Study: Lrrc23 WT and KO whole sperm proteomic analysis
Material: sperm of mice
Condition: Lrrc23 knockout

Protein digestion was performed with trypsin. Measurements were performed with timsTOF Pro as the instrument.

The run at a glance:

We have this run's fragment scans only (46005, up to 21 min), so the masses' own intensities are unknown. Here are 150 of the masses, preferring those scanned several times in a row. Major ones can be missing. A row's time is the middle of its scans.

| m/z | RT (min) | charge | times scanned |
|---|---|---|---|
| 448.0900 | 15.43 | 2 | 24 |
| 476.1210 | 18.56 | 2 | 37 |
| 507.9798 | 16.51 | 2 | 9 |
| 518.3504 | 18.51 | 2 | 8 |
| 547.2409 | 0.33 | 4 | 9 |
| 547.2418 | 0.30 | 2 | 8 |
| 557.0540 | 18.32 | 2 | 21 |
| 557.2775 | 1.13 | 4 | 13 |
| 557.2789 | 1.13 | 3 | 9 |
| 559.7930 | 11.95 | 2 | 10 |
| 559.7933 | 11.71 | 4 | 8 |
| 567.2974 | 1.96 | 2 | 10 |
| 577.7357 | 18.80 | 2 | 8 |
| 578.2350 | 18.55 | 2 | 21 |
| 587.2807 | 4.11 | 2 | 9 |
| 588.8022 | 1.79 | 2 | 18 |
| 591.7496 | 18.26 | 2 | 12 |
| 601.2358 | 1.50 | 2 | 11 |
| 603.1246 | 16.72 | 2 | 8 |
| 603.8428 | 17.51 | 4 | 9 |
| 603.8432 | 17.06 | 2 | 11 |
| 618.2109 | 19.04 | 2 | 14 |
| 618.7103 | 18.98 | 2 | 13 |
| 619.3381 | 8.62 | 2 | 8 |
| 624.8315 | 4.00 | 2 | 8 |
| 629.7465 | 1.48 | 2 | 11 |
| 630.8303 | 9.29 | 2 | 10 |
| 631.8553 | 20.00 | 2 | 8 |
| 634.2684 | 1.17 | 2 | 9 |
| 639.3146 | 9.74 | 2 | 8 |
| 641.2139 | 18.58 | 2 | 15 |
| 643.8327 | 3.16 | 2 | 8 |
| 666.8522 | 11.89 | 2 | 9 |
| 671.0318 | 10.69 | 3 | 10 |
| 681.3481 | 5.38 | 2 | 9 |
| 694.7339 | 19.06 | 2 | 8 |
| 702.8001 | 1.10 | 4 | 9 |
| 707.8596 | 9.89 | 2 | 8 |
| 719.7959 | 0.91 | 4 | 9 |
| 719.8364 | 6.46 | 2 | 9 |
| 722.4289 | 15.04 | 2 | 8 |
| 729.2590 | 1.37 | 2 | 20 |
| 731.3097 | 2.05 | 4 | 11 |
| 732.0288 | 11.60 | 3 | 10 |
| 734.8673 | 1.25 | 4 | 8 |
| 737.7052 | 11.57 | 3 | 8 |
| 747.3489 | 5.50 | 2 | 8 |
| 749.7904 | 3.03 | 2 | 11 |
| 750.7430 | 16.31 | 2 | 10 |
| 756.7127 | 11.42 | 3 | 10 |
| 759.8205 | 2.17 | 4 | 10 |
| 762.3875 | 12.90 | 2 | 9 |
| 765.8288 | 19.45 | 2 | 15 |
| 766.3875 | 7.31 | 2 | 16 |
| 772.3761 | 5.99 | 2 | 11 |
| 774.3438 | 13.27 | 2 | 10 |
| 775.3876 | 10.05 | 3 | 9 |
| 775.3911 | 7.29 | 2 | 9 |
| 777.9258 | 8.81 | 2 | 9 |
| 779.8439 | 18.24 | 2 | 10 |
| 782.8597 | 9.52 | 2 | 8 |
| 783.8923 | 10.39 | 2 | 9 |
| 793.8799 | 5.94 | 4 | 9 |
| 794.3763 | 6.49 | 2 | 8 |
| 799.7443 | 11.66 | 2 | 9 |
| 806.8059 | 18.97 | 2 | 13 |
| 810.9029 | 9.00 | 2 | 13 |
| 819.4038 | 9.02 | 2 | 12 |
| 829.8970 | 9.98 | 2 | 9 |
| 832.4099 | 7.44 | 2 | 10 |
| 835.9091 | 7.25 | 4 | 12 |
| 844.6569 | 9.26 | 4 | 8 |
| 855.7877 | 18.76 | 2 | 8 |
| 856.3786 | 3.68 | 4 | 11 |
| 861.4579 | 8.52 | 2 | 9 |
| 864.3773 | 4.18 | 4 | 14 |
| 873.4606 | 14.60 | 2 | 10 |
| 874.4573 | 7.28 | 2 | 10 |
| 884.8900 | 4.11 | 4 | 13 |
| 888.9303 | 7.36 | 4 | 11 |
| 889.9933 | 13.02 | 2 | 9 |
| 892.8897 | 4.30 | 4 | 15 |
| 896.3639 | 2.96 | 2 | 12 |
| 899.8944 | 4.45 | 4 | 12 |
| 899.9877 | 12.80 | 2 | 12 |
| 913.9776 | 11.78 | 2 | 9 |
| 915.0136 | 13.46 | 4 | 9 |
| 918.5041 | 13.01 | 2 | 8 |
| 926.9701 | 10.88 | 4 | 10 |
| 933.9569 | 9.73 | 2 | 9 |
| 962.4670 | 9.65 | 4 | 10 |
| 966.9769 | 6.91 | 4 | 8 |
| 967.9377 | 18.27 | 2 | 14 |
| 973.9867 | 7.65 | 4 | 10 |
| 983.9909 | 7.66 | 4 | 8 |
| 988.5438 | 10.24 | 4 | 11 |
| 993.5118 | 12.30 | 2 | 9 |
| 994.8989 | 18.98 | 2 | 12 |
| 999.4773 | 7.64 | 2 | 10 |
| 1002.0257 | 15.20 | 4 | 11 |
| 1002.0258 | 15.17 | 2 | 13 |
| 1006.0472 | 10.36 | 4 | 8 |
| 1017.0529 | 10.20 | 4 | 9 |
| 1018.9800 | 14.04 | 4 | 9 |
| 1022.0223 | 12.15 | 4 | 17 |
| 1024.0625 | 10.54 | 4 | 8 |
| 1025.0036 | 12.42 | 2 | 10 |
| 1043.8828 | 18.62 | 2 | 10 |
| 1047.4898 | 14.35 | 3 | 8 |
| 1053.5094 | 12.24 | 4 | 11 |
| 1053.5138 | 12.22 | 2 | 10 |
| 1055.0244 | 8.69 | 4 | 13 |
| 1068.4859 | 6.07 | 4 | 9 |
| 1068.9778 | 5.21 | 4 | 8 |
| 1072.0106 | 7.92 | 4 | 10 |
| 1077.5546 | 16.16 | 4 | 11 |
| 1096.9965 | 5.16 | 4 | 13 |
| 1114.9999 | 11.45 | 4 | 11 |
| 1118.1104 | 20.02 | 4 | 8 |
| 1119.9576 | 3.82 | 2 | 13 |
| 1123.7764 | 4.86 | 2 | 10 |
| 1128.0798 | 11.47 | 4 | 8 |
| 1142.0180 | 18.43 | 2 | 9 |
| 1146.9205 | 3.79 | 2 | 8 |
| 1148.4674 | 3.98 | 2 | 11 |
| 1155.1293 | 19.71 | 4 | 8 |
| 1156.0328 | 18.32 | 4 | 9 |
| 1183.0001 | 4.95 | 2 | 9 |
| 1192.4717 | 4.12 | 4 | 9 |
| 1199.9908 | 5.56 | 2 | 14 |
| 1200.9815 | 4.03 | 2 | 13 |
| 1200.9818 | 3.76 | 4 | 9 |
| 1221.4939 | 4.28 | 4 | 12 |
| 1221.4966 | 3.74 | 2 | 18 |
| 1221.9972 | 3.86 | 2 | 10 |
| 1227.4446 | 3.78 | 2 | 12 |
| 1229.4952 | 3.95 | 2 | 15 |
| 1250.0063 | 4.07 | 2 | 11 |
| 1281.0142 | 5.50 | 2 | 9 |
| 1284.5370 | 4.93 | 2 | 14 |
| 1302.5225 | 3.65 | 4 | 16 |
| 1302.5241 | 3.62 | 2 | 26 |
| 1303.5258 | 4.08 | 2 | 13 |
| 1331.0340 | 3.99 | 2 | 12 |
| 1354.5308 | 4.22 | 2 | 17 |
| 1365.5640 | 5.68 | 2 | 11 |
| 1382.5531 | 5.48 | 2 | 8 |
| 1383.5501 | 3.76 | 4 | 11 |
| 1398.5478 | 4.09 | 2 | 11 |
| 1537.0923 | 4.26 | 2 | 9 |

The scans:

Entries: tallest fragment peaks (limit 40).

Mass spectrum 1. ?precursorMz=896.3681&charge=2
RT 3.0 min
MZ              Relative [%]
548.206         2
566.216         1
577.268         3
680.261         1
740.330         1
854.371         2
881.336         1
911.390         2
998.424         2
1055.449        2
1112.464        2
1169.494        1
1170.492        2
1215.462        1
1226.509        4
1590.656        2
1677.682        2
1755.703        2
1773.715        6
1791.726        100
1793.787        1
Proposed sequence: GGSGGSYGGGGSGGGYGGGSGSR
Confidence: high, 99%
Could also be: -
Protein: Keratin, type I cytoskeletal 9 (KRT9, P35527, Homo sapiens) (or a close relative), a common contaminant
Fragment ions: 548.21 (b7-H2O) | 566.22 (b7) | 577.27 (y7) | 680.26 (b9) | 740.33 (y8) | 854.37 (y10) | 881.34 (b12) | 911.39 (y11) | 998.42 (y12) | 1055.45 (y13) | 1112.46 (y14) | 1169.49 (y15) | 1170.49 (y15 M+1) | 1215.46 (b16) | 1226.51 (y16) | 1590.66 (y20) | 1677.68 (y21) | 1791.73 (p)

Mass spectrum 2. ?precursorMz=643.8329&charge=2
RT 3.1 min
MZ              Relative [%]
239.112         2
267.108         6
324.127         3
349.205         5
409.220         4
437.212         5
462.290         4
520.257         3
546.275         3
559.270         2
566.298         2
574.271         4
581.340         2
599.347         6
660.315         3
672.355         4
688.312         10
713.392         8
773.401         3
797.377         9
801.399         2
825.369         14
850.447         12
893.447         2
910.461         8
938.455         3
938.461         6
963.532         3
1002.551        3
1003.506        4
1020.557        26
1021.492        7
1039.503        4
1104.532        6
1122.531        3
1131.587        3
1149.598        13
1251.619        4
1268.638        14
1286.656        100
Proposed sequence: HEGLHNHLTTK
Confidence: high, 99%
Could also be: -
Protein: Ig-like domain-containing protein (Q9D8L4)
Fragment ions: 239.11 (a2) | 267.11 (b2) | 324.13 (b3) | 349.21 (y3) | 409.22 (a4) | 437.21 (b4) | 462.29 (y4) | 520.26 (b9^2) | 546.28 (a5) | 566.30 (y10-H2O^2) | 574.27 (b5) | 581.34 (y5-H2O) | 599.35 (y5) | 660.32 (a6) | 688.31 (b6) | 713.39 (y6) | 797.38 (a7) | 825.37 (b7) | 850.45 (y7) | 910.46 (a8) | 938.46 (b8) | 963.53 (y8) | 1002.55 (y9-H2O) | 1020.56 (y9) | 1021.49 (b9-H2O) | 1039.50 (b9) | 1122.53 (b10-H2O) | 1131.59 (y10-H2O) | 1149.60 (y10) | 1286.66 (p)

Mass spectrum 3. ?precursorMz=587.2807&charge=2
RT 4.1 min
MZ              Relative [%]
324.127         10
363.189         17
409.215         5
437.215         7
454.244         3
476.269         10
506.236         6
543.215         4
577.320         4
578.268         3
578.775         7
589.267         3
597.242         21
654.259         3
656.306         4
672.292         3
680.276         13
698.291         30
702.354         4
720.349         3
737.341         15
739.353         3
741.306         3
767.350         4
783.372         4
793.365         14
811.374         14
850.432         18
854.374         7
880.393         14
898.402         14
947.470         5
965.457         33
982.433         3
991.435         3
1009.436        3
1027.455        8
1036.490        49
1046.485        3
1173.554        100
Proposed sequence: HADIC[Carbamidomethyl]TLSEK
Confidence: high, 99%
Could also be: -
Protein: Albumin (ALB, P02768, Homo sapiens), a common contaminant
Fragment ions: 324.13 (b3) | 363.19 (y3) | 409.22 (a4) | 437.22 (b4) | 476.27 (y4) | 577.32 (y5) | 578.27 (p-H2O^2) | 578.78 (p-NH3^2) | 597.24 (b5) | 680.28 (b6-H2O) | 698.29 (b6) | 737.34 (y6) | 793.37 (b7-H2O) | 811.37 (b7) | 850.43 (y7) | 880.39 (b8-H2O) | 898.40 (b8) | 965.46 (y8) | 1009.44 (b9-H2O) | 1027.46 (b9) | 1036.49 (y9) | 1173.55 (p)

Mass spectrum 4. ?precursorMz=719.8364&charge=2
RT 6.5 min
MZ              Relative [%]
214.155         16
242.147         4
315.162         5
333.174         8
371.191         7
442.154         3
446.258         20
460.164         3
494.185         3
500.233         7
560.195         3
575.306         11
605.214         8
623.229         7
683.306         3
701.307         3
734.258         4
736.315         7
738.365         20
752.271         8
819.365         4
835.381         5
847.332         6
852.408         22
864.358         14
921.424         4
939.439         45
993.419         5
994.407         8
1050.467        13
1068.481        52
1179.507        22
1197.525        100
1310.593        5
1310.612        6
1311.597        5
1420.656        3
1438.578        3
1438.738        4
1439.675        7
Proposed sequence: [Carbamidomethyl]-ALEESNYELEGK
Confidence: fairly high, 85%
Could also be: -
Protein: Keratin, type I cytoskeletal 10 (KRT10, P13645, Homo sapiens) (or a close relative), a common contaminant
Fragment ions: 214.16 (a2) | 242.15 (b2) | 315.16 (y3-H2O) | 333.17 (y3) | 371.19 (b3) | 446.26 (y4) | 460.16 (int. EESN) | 494.19 (int. ESNY) | 500.23 (b4) | 575.31 (y5) | 701.31 (b6) | 738.37 (y6) | 835.38 (y7-NH3) | 852.41 (y7) | 921.42 (y8-H2O) | 939.44 (y8) | 993.42 (b8) | 1050.47 (y9-H2O) | 1068.48 (y9) | 1179.51 (y10-H2O) | 1197.53 (y10) | 1310.61 (y11)

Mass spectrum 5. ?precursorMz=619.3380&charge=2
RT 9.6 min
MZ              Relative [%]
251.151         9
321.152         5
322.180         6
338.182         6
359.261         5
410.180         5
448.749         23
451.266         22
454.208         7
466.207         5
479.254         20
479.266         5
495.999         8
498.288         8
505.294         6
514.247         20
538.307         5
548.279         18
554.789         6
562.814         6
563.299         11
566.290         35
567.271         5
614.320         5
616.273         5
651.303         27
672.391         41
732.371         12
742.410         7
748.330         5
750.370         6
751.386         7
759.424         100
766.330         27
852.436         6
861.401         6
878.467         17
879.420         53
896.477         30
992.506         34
Proposed sequence: IDLHSPSEIVK
Confidence: high, 99%
Could also be: -
Protein: Small ribosomal subunit protein uS10 (Rps20, P60867)
Fragment ions: 251.15 (int. LH) | 338.18 (int. LHS) | 359.26 (y3) | 448.75 (y8^2) | 451.27 (a4) | 479.27 (b4) | 505.29 (y9^2) | 548.28 (b5-H2O) | 566.29 (b5) | 672.39 (y6) | 732.37 (b7-H2O) | 742.41 (y7-NH3) | 750.37 (b7) | 759.42 (y7) | 861.40 (b8-H2O) | 878.47 (y8-H2O) | 879.42 (b8) | 896.48 (y8) | 992.51 (b9)

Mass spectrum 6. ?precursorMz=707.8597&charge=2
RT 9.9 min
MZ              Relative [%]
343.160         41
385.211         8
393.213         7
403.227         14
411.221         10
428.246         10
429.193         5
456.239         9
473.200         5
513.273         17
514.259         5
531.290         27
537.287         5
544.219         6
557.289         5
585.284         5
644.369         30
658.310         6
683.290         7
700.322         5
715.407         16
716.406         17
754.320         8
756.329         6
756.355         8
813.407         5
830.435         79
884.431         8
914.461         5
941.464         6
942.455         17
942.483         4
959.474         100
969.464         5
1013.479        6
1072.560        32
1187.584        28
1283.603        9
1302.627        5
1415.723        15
Proposed sequence: INDILDENEALR
Confidence: fairly high, 90%
Could also be: -
Protein: Centrosomal protein of 290 kDa (Cep290, Q6A078)
Fragment ions: 343.16 (b3) | 428.25 (a4) | 456.24 (b4) | 941.46 (y8-H2O) | 942.46 (y8-NH3) | 959.47 (y8) | 1072.56 (y9) | 1187.58 (y10)

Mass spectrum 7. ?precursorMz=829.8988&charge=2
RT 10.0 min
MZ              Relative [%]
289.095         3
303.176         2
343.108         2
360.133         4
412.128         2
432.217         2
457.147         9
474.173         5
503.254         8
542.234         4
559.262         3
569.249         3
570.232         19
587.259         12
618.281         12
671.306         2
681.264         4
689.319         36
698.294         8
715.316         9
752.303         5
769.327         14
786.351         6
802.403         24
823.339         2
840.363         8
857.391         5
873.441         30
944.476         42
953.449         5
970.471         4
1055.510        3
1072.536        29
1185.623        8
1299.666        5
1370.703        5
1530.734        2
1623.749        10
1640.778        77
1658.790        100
Proposed sequence: QC[Carbamidomethyl]ANLQAAIADAEQR
Confidence: high, 99%
Could also be: -
Protein: Keratin, type II cytoskeletal 6A (KRT6A, P02538, Homo sapiens) (or a close relative), a common contaminant
Fragment ions: 289.10 (b2) | 303.18 (y2) | 343.11 (b3-NH3) | 360.13 (b3) | 432.22 (y3) | 457.15 (b4-NH3) | 474.17 (b4) | 503.25 (y4) | 559.26 (a5) | 569.25 (b5-H2O) | 570.23 (b5-NH3) | 587.26 (b5) | 618.28 (y5) | 671.31 (y6-H2O) | 689.32 (y6) | 698.29 (b6-NH3) | 715.32 (b6) | 769.33 (b7-NH3) | 786.35 (b7) | 802.40 (y7) | 840.36 (b8-NH3) | 857.39 (b8) | 873.44 (y8) | 944.48 (y9) | 953.45 (b9-NH3) | 970.47 (b9) | 1055.51 (y10-NH3) | 1072.54 (y10) | 1185.62 (y11) | 1299.67 (y12) | 1370.70 (y13) | 1530.73 (y14) | 1658.79 (p)

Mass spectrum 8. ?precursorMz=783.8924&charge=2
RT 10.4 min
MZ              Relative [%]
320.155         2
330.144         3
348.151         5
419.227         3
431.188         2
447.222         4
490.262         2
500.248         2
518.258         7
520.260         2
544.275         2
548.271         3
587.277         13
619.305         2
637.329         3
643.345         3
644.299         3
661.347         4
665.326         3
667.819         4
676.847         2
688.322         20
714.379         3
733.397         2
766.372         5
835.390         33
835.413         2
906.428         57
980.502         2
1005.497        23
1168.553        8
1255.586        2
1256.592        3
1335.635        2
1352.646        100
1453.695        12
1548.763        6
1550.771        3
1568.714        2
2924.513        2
Proposed sequence: ITPSYVAFTPEGER
Confidence: high, 99%
Could also be: -
Protein: Endoplasmic reticulum chaperone BiP (Hspa5, P20029)
Fragment ions: 330.14 (int. PSY-H2O) | 348.15 (int. PSY) | 419.23 (int. VAFT) | 447.22 (int. PSYV) | 518.26 (int. PSYVA) | 544.28 (b5-H2O) | 587.28 (y5) | 643.35 (b6-H2O) | 661.35 (b6) | 665.33 (int. PSYVAF) | 667.82 (y12-H2O^2) | 688.32 (y6) | 714.38 (b7-H2O) | 835.39 (y7) | 906.43 (y8) | 980.50 (b9) | 1005.50 (y9) | 1168.55 (y10) | 1255.59 (y11) | 1335.64 (y12-NH3) | 1352.65 (y12) | 1453.70 (y13)

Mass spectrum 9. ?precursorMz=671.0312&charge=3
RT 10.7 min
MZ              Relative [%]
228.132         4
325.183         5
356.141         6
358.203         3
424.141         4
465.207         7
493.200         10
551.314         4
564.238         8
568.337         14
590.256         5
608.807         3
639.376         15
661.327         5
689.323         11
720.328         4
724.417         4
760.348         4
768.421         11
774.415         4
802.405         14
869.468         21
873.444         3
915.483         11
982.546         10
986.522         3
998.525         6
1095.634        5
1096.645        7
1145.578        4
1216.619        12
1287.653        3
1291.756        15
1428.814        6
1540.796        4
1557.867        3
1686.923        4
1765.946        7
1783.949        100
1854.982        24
Proposed sequence: [Carbamidomethyl]-VAPEEHPVLLTEAPLNPK
Confidence: fairly high, 85%
Could also be: -
Protein: Actin, cytoplasmic 2 (Actg1, P63260) (or a close relative)
Fragment ions: 228.13 (b2) | 325.18 (b3) | 356.14 (int. PEE) | 358.20 (y3) | 493.20 (int. PEEH) | 551.31 (y5-NH3) | 568.34 (y5) | 590.26 (int. PEEHP) | 639.38 (y6) | 689.32 (int. PEEHPV) | 720.33 (b6) | 768.42 (y7) | 869.47 (y8) | 982.55 (y9) | 1095.63 (y10) | 1291.76 (y12) | 1428.81 (y13) | 1540.80 (b14) | 1557.87 (y14) | 1686.92 (y15) | 1765.95 (y16-H2O) | 1783.95 (y16) | 1854.98 (y17)

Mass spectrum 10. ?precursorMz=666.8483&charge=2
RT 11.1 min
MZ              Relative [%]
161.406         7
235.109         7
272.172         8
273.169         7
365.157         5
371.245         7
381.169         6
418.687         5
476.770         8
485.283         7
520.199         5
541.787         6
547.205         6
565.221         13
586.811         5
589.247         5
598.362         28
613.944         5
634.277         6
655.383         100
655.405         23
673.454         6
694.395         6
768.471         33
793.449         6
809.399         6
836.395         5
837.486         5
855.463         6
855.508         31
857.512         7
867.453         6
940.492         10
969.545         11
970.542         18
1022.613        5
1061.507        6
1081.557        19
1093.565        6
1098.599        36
Proposed sequence: SFENSLGINVPR
Confidence: high, 99%
Could also be: -
Protein: UTP--glucose-1-phosphate uridylyltransferase (Ugp2, Q91ZJ5)
Fragment ions: 235.11 (b2) | 272.17 (y2) | 371.25 (y3) | 476.77 (y9-NH3^2) | 485.28 (y4) | 547.21 (b5-H2O) | 565.22 (b5) | 598.36 (y5) | 655.38 (y6) | 768.47 (y7) | 837.49 (y8-H2O) | 855.51 (y8) | 969.55 (y9) | 1061.51 (b10) | 1081.56 (y10-NH3) | 1098.60 (y10)

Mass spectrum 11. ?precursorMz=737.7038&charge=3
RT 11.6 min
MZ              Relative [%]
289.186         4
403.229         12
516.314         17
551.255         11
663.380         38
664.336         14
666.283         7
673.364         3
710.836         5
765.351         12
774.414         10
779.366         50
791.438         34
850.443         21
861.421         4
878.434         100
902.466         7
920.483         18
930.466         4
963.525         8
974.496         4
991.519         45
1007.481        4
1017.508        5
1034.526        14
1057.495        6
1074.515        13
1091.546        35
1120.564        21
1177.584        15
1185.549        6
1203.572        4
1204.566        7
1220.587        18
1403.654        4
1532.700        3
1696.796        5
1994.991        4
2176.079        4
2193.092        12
Proposed sequence: LGEHNIDVLEGNEQFINAAK
Confidence: high, 99%
Could also be: -
Protein: Trypsin (P00761, Sus scrofa), a common contaminant
Fragment ions: 289.19 (y3) | 403.23 (y4) | 516.31 (y5) | 551.26 (b5) | 663.38 (y6) | 664.34 (b6) | 710.84 (b13^2) | 774.41 (y7-NH3) | 779.37 (b7) | 791.44 (y7) | 850.44 (a8) | 878.43 (b8) | 902.47 (y8-H2O) | 920.48 (y8) | 963.53 (a9) | 974.50 (b9-NH3) | 991.52 (b9) | 1017.51 (y9-NH3) | 1034.53 (y9) | 1074.52 (y10-NH3) | 1091.55 (y10) | 1120.56 (b10) | 1177.58 (b11) | 1203.57 (y11-NH3) | 1220.59 (y11) | 1403.65 (b13-NH3)

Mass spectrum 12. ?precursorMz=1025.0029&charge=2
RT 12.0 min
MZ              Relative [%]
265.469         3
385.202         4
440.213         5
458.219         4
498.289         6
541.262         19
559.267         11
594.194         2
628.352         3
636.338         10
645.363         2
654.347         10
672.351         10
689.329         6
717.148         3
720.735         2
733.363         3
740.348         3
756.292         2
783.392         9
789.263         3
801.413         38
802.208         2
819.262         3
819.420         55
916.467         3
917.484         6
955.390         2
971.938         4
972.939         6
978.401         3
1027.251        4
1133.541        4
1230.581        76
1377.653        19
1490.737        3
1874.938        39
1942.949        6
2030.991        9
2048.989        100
Proposed sequence: SSPSVTLFPPSSEELETNK
Confidence: fairly high, 90%
Could also be: -
Protein: Ig lambda-1 chain C region (P01843)
Fragment ions: 440.21 (b5-H2O) | 458.22 (b5) | 498.29 (int. PSVTL) | 541.26 (b6-H2O) | 559.27 (b6) | 645.36 (int. PSVTLF) | 654.35 (b7-H2O) | 672.35 (b7) | 689.33 (y12^2) | 733.36 (y6) | 801.41 (b8-H2O) | 819.42 (b8) | 916.47 (b9) | 1133.54 (y10) | 1230.58 (y11) | 1377.65 (y12) | 1490.74 (y13) | 1874.94 (y17) | 2048.99 (p)

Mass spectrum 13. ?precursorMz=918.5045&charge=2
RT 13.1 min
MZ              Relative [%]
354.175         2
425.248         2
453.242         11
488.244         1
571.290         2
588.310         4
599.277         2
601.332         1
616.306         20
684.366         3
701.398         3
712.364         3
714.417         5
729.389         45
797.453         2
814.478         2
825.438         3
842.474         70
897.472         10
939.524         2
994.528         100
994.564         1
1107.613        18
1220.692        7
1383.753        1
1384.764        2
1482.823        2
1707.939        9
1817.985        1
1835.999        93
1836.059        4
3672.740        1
Proposed sequence: [Carbamidomethyl]-APQVYILPPPAEQLSR
Confidence: very low, 35%
Could also be: -
Protein: Immunoglobulin heavy constant gamma 2B (Ighg2b, P01867), if the peptide is right
Fragment ions: 354.18 (b3) | 425.25 (a4) | 453.24 (b4) | 488.24 (int. PQVY) | 588.31 (a5) | 599.28 (b5-NH3) | 601.33 (int. PQVYI) | 616.31 (b5) | 701.40 (a6) | 712.36 (b6-NH3) | 714.42 (int. PQVYIL) | 729.39 (b6) | 814.48 (a7) | 825.44 (b7-NH3) | 842.47 (b7) | 897.47 (y8) | 939.52 (b8) | 994.53 (y9) | 1107.61 (y10) | 1220.69 (y11) | 1383.75 (y12) | 1384.76 (y12 M+1) | 1482.82 (y13) | 1707.94 (y15) | 1836.00 (p)

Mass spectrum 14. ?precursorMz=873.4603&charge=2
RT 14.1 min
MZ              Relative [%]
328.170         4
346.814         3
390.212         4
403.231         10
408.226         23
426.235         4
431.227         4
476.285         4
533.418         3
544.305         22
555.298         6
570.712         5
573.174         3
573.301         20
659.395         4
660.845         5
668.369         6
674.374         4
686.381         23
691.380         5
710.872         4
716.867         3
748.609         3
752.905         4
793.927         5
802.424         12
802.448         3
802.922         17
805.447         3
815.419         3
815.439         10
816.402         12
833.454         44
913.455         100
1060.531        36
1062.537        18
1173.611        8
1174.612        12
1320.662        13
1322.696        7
Proposed sequence: AAPSVFIFPPSDEQLK
Confidence: fairly high, 90%
Could also be: -
Protein: Anti-lox-1 15C4 light chain (A0A097PUG4)
Fragment ions: 408.23 (b5-H2O) | 426.24 (b5) | 431.23 (int. PSVF) | 555.30 (b6-H2O) | 573.30 (b6) | 660.85 (y11^2) | 668.37 (b7-H2O) | 686.38 (b7) | 691.38 (int. PSVFIF) | 802.42 (y14^2) | 802.92 (y14^2 M+1) | 815.44 (b8-H2O) | 816.40 (y7) | 833.45 (b8) | 913.46 (y8) | 1060.53 (y9) | 1173.61 (y10) | 1174.61 (y10 M+1) | 1320.66 (y11)

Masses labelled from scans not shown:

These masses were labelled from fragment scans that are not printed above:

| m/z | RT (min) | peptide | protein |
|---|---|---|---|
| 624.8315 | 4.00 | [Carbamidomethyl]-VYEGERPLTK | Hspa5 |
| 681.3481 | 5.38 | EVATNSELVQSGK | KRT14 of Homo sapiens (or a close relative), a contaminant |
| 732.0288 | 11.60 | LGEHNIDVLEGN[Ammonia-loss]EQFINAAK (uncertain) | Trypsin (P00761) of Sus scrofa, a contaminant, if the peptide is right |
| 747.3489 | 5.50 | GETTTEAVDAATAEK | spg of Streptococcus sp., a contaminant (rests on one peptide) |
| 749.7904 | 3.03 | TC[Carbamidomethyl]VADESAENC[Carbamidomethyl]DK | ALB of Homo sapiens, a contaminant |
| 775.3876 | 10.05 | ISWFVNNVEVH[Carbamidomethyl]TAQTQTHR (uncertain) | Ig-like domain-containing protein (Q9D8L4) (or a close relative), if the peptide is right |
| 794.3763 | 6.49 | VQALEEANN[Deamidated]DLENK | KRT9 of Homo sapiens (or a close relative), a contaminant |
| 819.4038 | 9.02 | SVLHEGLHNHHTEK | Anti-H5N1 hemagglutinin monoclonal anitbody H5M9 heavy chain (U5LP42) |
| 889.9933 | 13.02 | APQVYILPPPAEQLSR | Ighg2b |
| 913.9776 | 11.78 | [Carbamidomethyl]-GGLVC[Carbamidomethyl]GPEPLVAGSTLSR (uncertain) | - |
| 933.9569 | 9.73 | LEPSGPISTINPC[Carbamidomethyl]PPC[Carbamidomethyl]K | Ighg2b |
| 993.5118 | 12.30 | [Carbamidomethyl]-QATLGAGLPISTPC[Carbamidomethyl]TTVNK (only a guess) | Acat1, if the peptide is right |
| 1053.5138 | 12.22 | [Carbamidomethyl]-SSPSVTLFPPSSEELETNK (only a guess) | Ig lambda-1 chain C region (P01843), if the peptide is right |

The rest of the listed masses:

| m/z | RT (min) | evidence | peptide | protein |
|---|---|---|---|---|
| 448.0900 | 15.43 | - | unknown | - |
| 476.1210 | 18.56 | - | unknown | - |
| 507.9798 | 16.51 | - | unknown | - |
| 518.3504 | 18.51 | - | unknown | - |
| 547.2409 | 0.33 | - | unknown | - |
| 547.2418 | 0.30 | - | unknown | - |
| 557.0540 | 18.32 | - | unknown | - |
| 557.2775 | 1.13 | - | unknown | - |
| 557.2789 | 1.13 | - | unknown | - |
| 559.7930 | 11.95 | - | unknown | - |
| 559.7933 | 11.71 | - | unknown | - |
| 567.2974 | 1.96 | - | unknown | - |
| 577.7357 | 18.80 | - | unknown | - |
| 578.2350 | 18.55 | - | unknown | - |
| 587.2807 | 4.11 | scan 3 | HADIC[Carbamidomethyl]TLSEK | ALB of Homo sapiens, a contaminant |
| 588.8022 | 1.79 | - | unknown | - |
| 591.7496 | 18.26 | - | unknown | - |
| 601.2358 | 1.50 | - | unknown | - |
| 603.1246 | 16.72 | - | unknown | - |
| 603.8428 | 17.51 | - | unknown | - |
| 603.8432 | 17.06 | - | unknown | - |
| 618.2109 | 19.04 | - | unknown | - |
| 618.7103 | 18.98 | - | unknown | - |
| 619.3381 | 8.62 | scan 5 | IDLHSPSEIVK | Rps20 |
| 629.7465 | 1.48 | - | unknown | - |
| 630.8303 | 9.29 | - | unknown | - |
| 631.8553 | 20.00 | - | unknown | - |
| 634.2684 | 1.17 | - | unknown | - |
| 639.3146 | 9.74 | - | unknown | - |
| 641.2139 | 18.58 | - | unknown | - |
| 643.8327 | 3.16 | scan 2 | HEGLHNHLTTK | Ig-like domain-containing protein (Q9D8L4) |
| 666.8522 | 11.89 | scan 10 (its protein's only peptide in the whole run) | SFENSLGINVPR | Ugp2 (rests on one peptide) |
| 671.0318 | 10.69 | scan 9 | [Carbamidomethyl]-VAPEEHPVLLTEAPLNPK | Actg1 (or a close relative) |
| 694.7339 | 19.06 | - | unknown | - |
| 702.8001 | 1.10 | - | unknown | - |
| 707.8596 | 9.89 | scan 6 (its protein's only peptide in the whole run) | INDILDENEALR | Cep290 (rests on one peptide) |
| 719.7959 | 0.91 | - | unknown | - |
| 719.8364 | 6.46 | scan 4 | [Carbamidomethyl]-ALEESNYELEGK | KRT10 of Homo sapiens (or a close relative), a contaminant |
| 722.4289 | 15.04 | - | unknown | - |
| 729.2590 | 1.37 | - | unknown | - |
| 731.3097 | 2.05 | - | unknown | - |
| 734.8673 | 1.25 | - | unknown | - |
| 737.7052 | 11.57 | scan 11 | LGEHNIDVLEGNEQFINAAK | Trypsin (P00761) of Sus scrofa, a contaminant |
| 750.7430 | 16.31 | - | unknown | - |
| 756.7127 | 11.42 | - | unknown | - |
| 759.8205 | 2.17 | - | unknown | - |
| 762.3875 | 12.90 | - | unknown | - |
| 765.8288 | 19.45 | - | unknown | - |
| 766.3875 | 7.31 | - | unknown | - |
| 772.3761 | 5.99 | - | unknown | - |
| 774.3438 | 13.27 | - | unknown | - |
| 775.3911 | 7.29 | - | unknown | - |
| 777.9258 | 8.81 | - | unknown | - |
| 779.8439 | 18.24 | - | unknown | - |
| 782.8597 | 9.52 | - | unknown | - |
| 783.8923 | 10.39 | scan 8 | ITPSYVAFTPEGER | Hspa5 |
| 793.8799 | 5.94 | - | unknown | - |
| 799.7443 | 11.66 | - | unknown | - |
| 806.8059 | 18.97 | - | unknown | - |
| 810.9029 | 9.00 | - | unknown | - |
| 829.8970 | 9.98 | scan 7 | QC[Carbamidomethyl]ANLQAAIADAEQR | KRT6A of Homo sapiens (or a close relative), a contaminant |
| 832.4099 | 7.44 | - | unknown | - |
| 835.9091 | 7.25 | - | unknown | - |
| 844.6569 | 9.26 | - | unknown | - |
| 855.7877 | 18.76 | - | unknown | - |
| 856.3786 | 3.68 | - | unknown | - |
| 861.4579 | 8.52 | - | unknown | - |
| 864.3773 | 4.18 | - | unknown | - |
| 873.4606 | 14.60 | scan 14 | AAPSVFIFPPSDEQLK | Anti-lox-1 15C4 light chain (A0A097PUG4) |
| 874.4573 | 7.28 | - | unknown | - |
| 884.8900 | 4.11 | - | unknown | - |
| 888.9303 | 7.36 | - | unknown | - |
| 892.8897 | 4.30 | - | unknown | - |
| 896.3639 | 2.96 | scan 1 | GGSGGSYGGGGSGGGYGGGSGSR | KRT9 of Homo sapiens (or a close relative), a contaminant |
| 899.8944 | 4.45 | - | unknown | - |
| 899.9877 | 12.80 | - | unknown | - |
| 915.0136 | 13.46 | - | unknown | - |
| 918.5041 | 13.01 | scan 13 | [Carbamidomethyl]-APQVYILPPPAEQLSR (only a guess) | Ighg2b, if the peptide is right |
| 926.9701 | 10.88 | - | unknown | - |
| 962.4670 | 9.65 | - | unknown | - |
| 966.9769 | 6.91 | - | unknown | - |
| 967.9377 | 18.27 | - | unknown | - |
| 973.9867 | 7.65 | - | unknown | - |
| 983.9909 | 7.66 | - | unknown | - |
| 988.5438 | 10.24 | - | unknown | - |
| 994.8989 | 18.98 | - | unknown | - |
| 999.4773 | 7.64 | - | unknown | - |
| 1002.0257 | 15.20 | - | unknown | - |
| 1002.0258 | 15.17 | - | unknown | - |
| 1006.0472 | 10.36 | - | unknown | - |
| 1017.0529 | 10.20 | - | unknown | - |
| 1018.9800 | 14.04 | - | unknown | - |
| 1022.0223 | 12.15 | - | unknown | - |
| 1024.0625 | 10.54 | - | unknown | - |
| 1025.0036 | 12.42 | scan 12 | SSPSVTLFPPSSEELETNK | Ig lambda-1 chain C region (P01843) |
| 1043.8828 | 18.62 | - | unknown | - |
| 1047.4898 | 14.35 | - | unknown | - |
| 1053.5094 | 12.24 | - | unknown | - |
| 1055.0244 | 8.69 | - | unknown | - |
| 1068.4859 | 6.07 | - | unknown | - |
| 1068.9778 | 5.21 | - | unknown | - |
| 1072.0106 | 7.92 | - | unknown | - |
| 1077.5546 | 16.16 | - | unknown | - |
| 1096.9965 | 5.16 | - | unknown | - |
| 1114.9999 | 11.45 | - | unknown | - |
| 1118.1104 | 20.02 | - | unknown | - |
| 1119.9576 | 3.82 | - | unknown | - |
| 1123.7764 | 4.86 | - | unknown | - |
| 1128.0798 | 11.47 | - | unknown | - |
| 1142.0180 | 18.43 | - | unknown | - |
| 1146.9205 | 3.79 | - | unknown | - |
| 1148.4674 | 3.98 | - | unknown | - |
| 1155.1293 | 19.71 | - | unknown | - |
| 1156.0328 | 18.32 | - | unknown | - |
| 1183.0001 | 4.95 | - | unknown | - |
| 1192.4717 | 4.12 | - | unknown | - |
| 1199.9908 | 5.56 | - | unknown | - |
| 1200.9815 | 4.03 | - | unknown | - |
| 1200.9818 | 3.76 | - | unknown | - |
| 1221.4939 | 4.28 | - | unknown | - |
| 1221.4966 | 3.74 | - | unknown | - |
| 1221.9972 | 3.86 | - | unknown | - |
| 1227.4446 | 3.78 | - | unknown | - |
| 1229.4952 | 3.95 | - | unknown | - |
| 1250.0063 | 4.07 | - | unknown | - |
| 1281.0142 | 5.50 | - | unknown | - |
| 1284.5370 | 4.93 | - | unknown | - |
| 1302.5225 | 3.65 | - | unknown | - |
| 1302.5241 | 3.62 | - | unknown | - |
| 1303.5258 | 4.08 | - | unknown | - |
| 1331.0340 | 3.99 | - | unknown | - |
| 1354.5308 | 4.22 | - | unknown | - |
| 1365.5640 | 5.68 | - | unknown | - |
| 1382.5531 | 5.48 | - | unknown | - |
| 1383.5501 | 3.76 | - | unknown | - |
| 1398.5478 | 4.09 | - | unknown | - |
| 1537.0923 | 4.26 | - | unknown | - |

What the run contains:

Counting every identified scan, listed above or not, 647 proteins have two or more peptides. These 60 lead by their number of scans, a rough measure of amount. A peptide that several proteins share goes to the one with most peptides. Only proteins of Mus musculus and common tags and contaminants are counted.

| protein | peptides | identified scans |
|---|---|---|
| Ig-like domain-containing protein (Q9D8L4) | 67 | 257 |
| Keratin, type II cytoskeletal 1 (KRT1, P04264, Homo sapiens), a common contaminant | 58 | 249 |
| Albumin (ALB, P02768, Homo sapiens), a common contaminant | 55 | 169 |
| Anti-H5N1 hemagglutinin monoclonal anitbody H5M9 heavy chain (U5LP42) | 38 | 119 |
| Keratin, type I cytoskeletal 10 (KRT10, P13645, Homo sapiens), a common contaminant | 34 | 104 |
| Keratin, type II cytoskeletal 6A (KRT6A, P02538, Homo sapiens), a common contaminant | 35 | 99 |
| Anti-dectin-1 15E2 heavy chain (A0A097PUH2) | 34 | 89 |
| Keratin, type I cytoskeletal 14 (KRT14, P02533, Homo sapiens), a common contaminant | 32 | 85 |
| Keratin, type I cytoskeletal 9 (KRT9, P35527, Homo sapiens), a common contaminant | 26 | 81 |
| MAb 31C6 light chain (LC, A0A0B6VQ20) | 25 | 78 |
| Trypsin (P00761, Sus scrofa), a common contaminant | 22 | 76 |
| Anti-lox-1 15C4 light chain (A0A097PUG4) | 23 | 70 |
| Endoplasmic reticulum chaperone BiP (Hspa5, P20029) | 23 | 64 |
| Actin, cytoplasmic 2 (Actg1, P63260) (or a close relative) | 21 | 60 |
| Myosin-11 (Myh11, O08638) | 30 | 53 |
| Keratin, type II cytoskeletal 5 (KRT5, P13647, Homo sapiens), a common contaminant | 15 | 53 |
| Keratin, type I cytoskeletal 16 (KRT16, P08779, Homo sapiens), a common contaminant | 17 | 52 |
| Clathrin heavy chain 1 (Cltc, Q68FD5) | 27 | 49 |
| Heat shock-related 70 kDa protein 2 (Hspa2, P17156) | 19 | 47 |
| Heat shock protein HSP 90-alpha (Hsp90aa1, P07901) | 28 | 46 |
| Desmoplakin (Dsp, E9Q557) | 28 | 44 |
| Transitional endoplasmic reticulum ATPase (Vcp, Q01853) | 22 | 43 |
| Immunoglobulin heavy constant gamma 2B (Ighg2b, P01867) | 11 | 43 |
| Stress-70 protein, mitochondrial (Hspa9, P38647) | 17 | 41 |
| Albumin (ALB, P02769, Bos taurus), a common contaminant | 19 | 40 |
| Heat shock 70 kDa protein 4L (Hspa4l, P48722) | 19 | 36 |
| L-lactate dehydrogenase C chain (Ldhc, P00342) | 16 | 36 |
| Junction plakoglobin (Jup, Q02257) | 20 | 33 |
| Ig lambda-1 chain C region (P01843) | 7 | 33 |
| Tubulin beta-5 chain (Tubb5, P99024) | 13 | 31 |
| Albumin (Alb, P07724) | 12 | 30 |
| LanC-like protein 2 (Lancl2, Q9JJK2) | 12 | 30 |
| Heat shock protein HSP 90-beta (Hsp90ab1, P11499) | 12 | 29 |
| T-complex protein 1 subunit alpha (Tcp1, P11983) | 17 | 28 |
| Heat shock cognate 71 kDa protein (Hspa8, P63017) | 14 | 27 |
| Filaggrin-2 (FLG2, Q5D862, Homo sapiens), a common contaminant | 16 | 26 |
| Cullin-associated NEDD8-dissociated protein 1 (Cand1, Q6ZQ38) | 14 | 26 |
| T-complex protein 1 subunit gamma (Cct3, P80318) | 12 | 26 |
| Immunoglobulin kappa variable 4-57-1 (Igkv4-57-1, A0A075B5M4) | 7 | 25 |
| Importin-5 (Ipo5, Q8BKC5) | 17 | 24 |
| Myosin-10 (Myh10, Q61879) | 16 | 24 |
| Tubulin alpha-1A chain (Tuba1a, P68369) (or a close relative) | 13 | 24 |
| Keratin, type II cytoskeletal 2 epidermal (KRT2, P35908, Homo sapiens), a common contaminant | 11 | 24 |
| Keratin, type I cytoskeletal 17 (Krt17, Q9QWL7), a common contaminant | 9 | 24 |
| T-complex protein 1 subunit theta (Cct8, P42932) | 14 | 23 |
| Alpha-2-HS-glycoprotein (AHSG, P12763, Bos taurus), a common contaminant | 8 | 22 |
| DNA damage-binding protein 1 (Ddb1, Q3U1J4) | 11 | 21 |
| Triokinase/FMN cyclase (Tkfc, Q8VC30) | 5 | 21 |
| Hornerin (HRNR, Q86YZ3, Homo sapiens), a common contaminant | 16 | 20 |
| Endoplasmin (Hsp90b1, P08113) | 12 | 20 |
| Zyxin (Zyx, Q62523) | 9 | 20 |
| Elongation factor 1-alpha 1 (Eef1a1, P10126) | 9 | 20 |
| Acrosin (Acr, P23578) | 8 | 20 |
| Myosin-9 (Myh9, Q8VDD5) | 14 | 19 |
| DDB1- and CUL4-associated factor 1 (Dcaf1, Q80TR8) | 13 | 19 |
| Steroid 17-alpha-hydroxylase/17,20 lyase (Cyp17a1, P27786) | 7 | 19 |
| T-complex protein 1 subunit delta (Cct4, P80315) | 6 | 19 |
| Aldehyde dehydrogenase 1A1 (Aldh1a1, P24549) | 11 | 18 |
| Desmoglein-1 (DSG1, Q02413, Homo sapiens), a common contaminant | 11 | 18 |
| Ig heavy chain V region 345 (P18526) | 6 | 18 |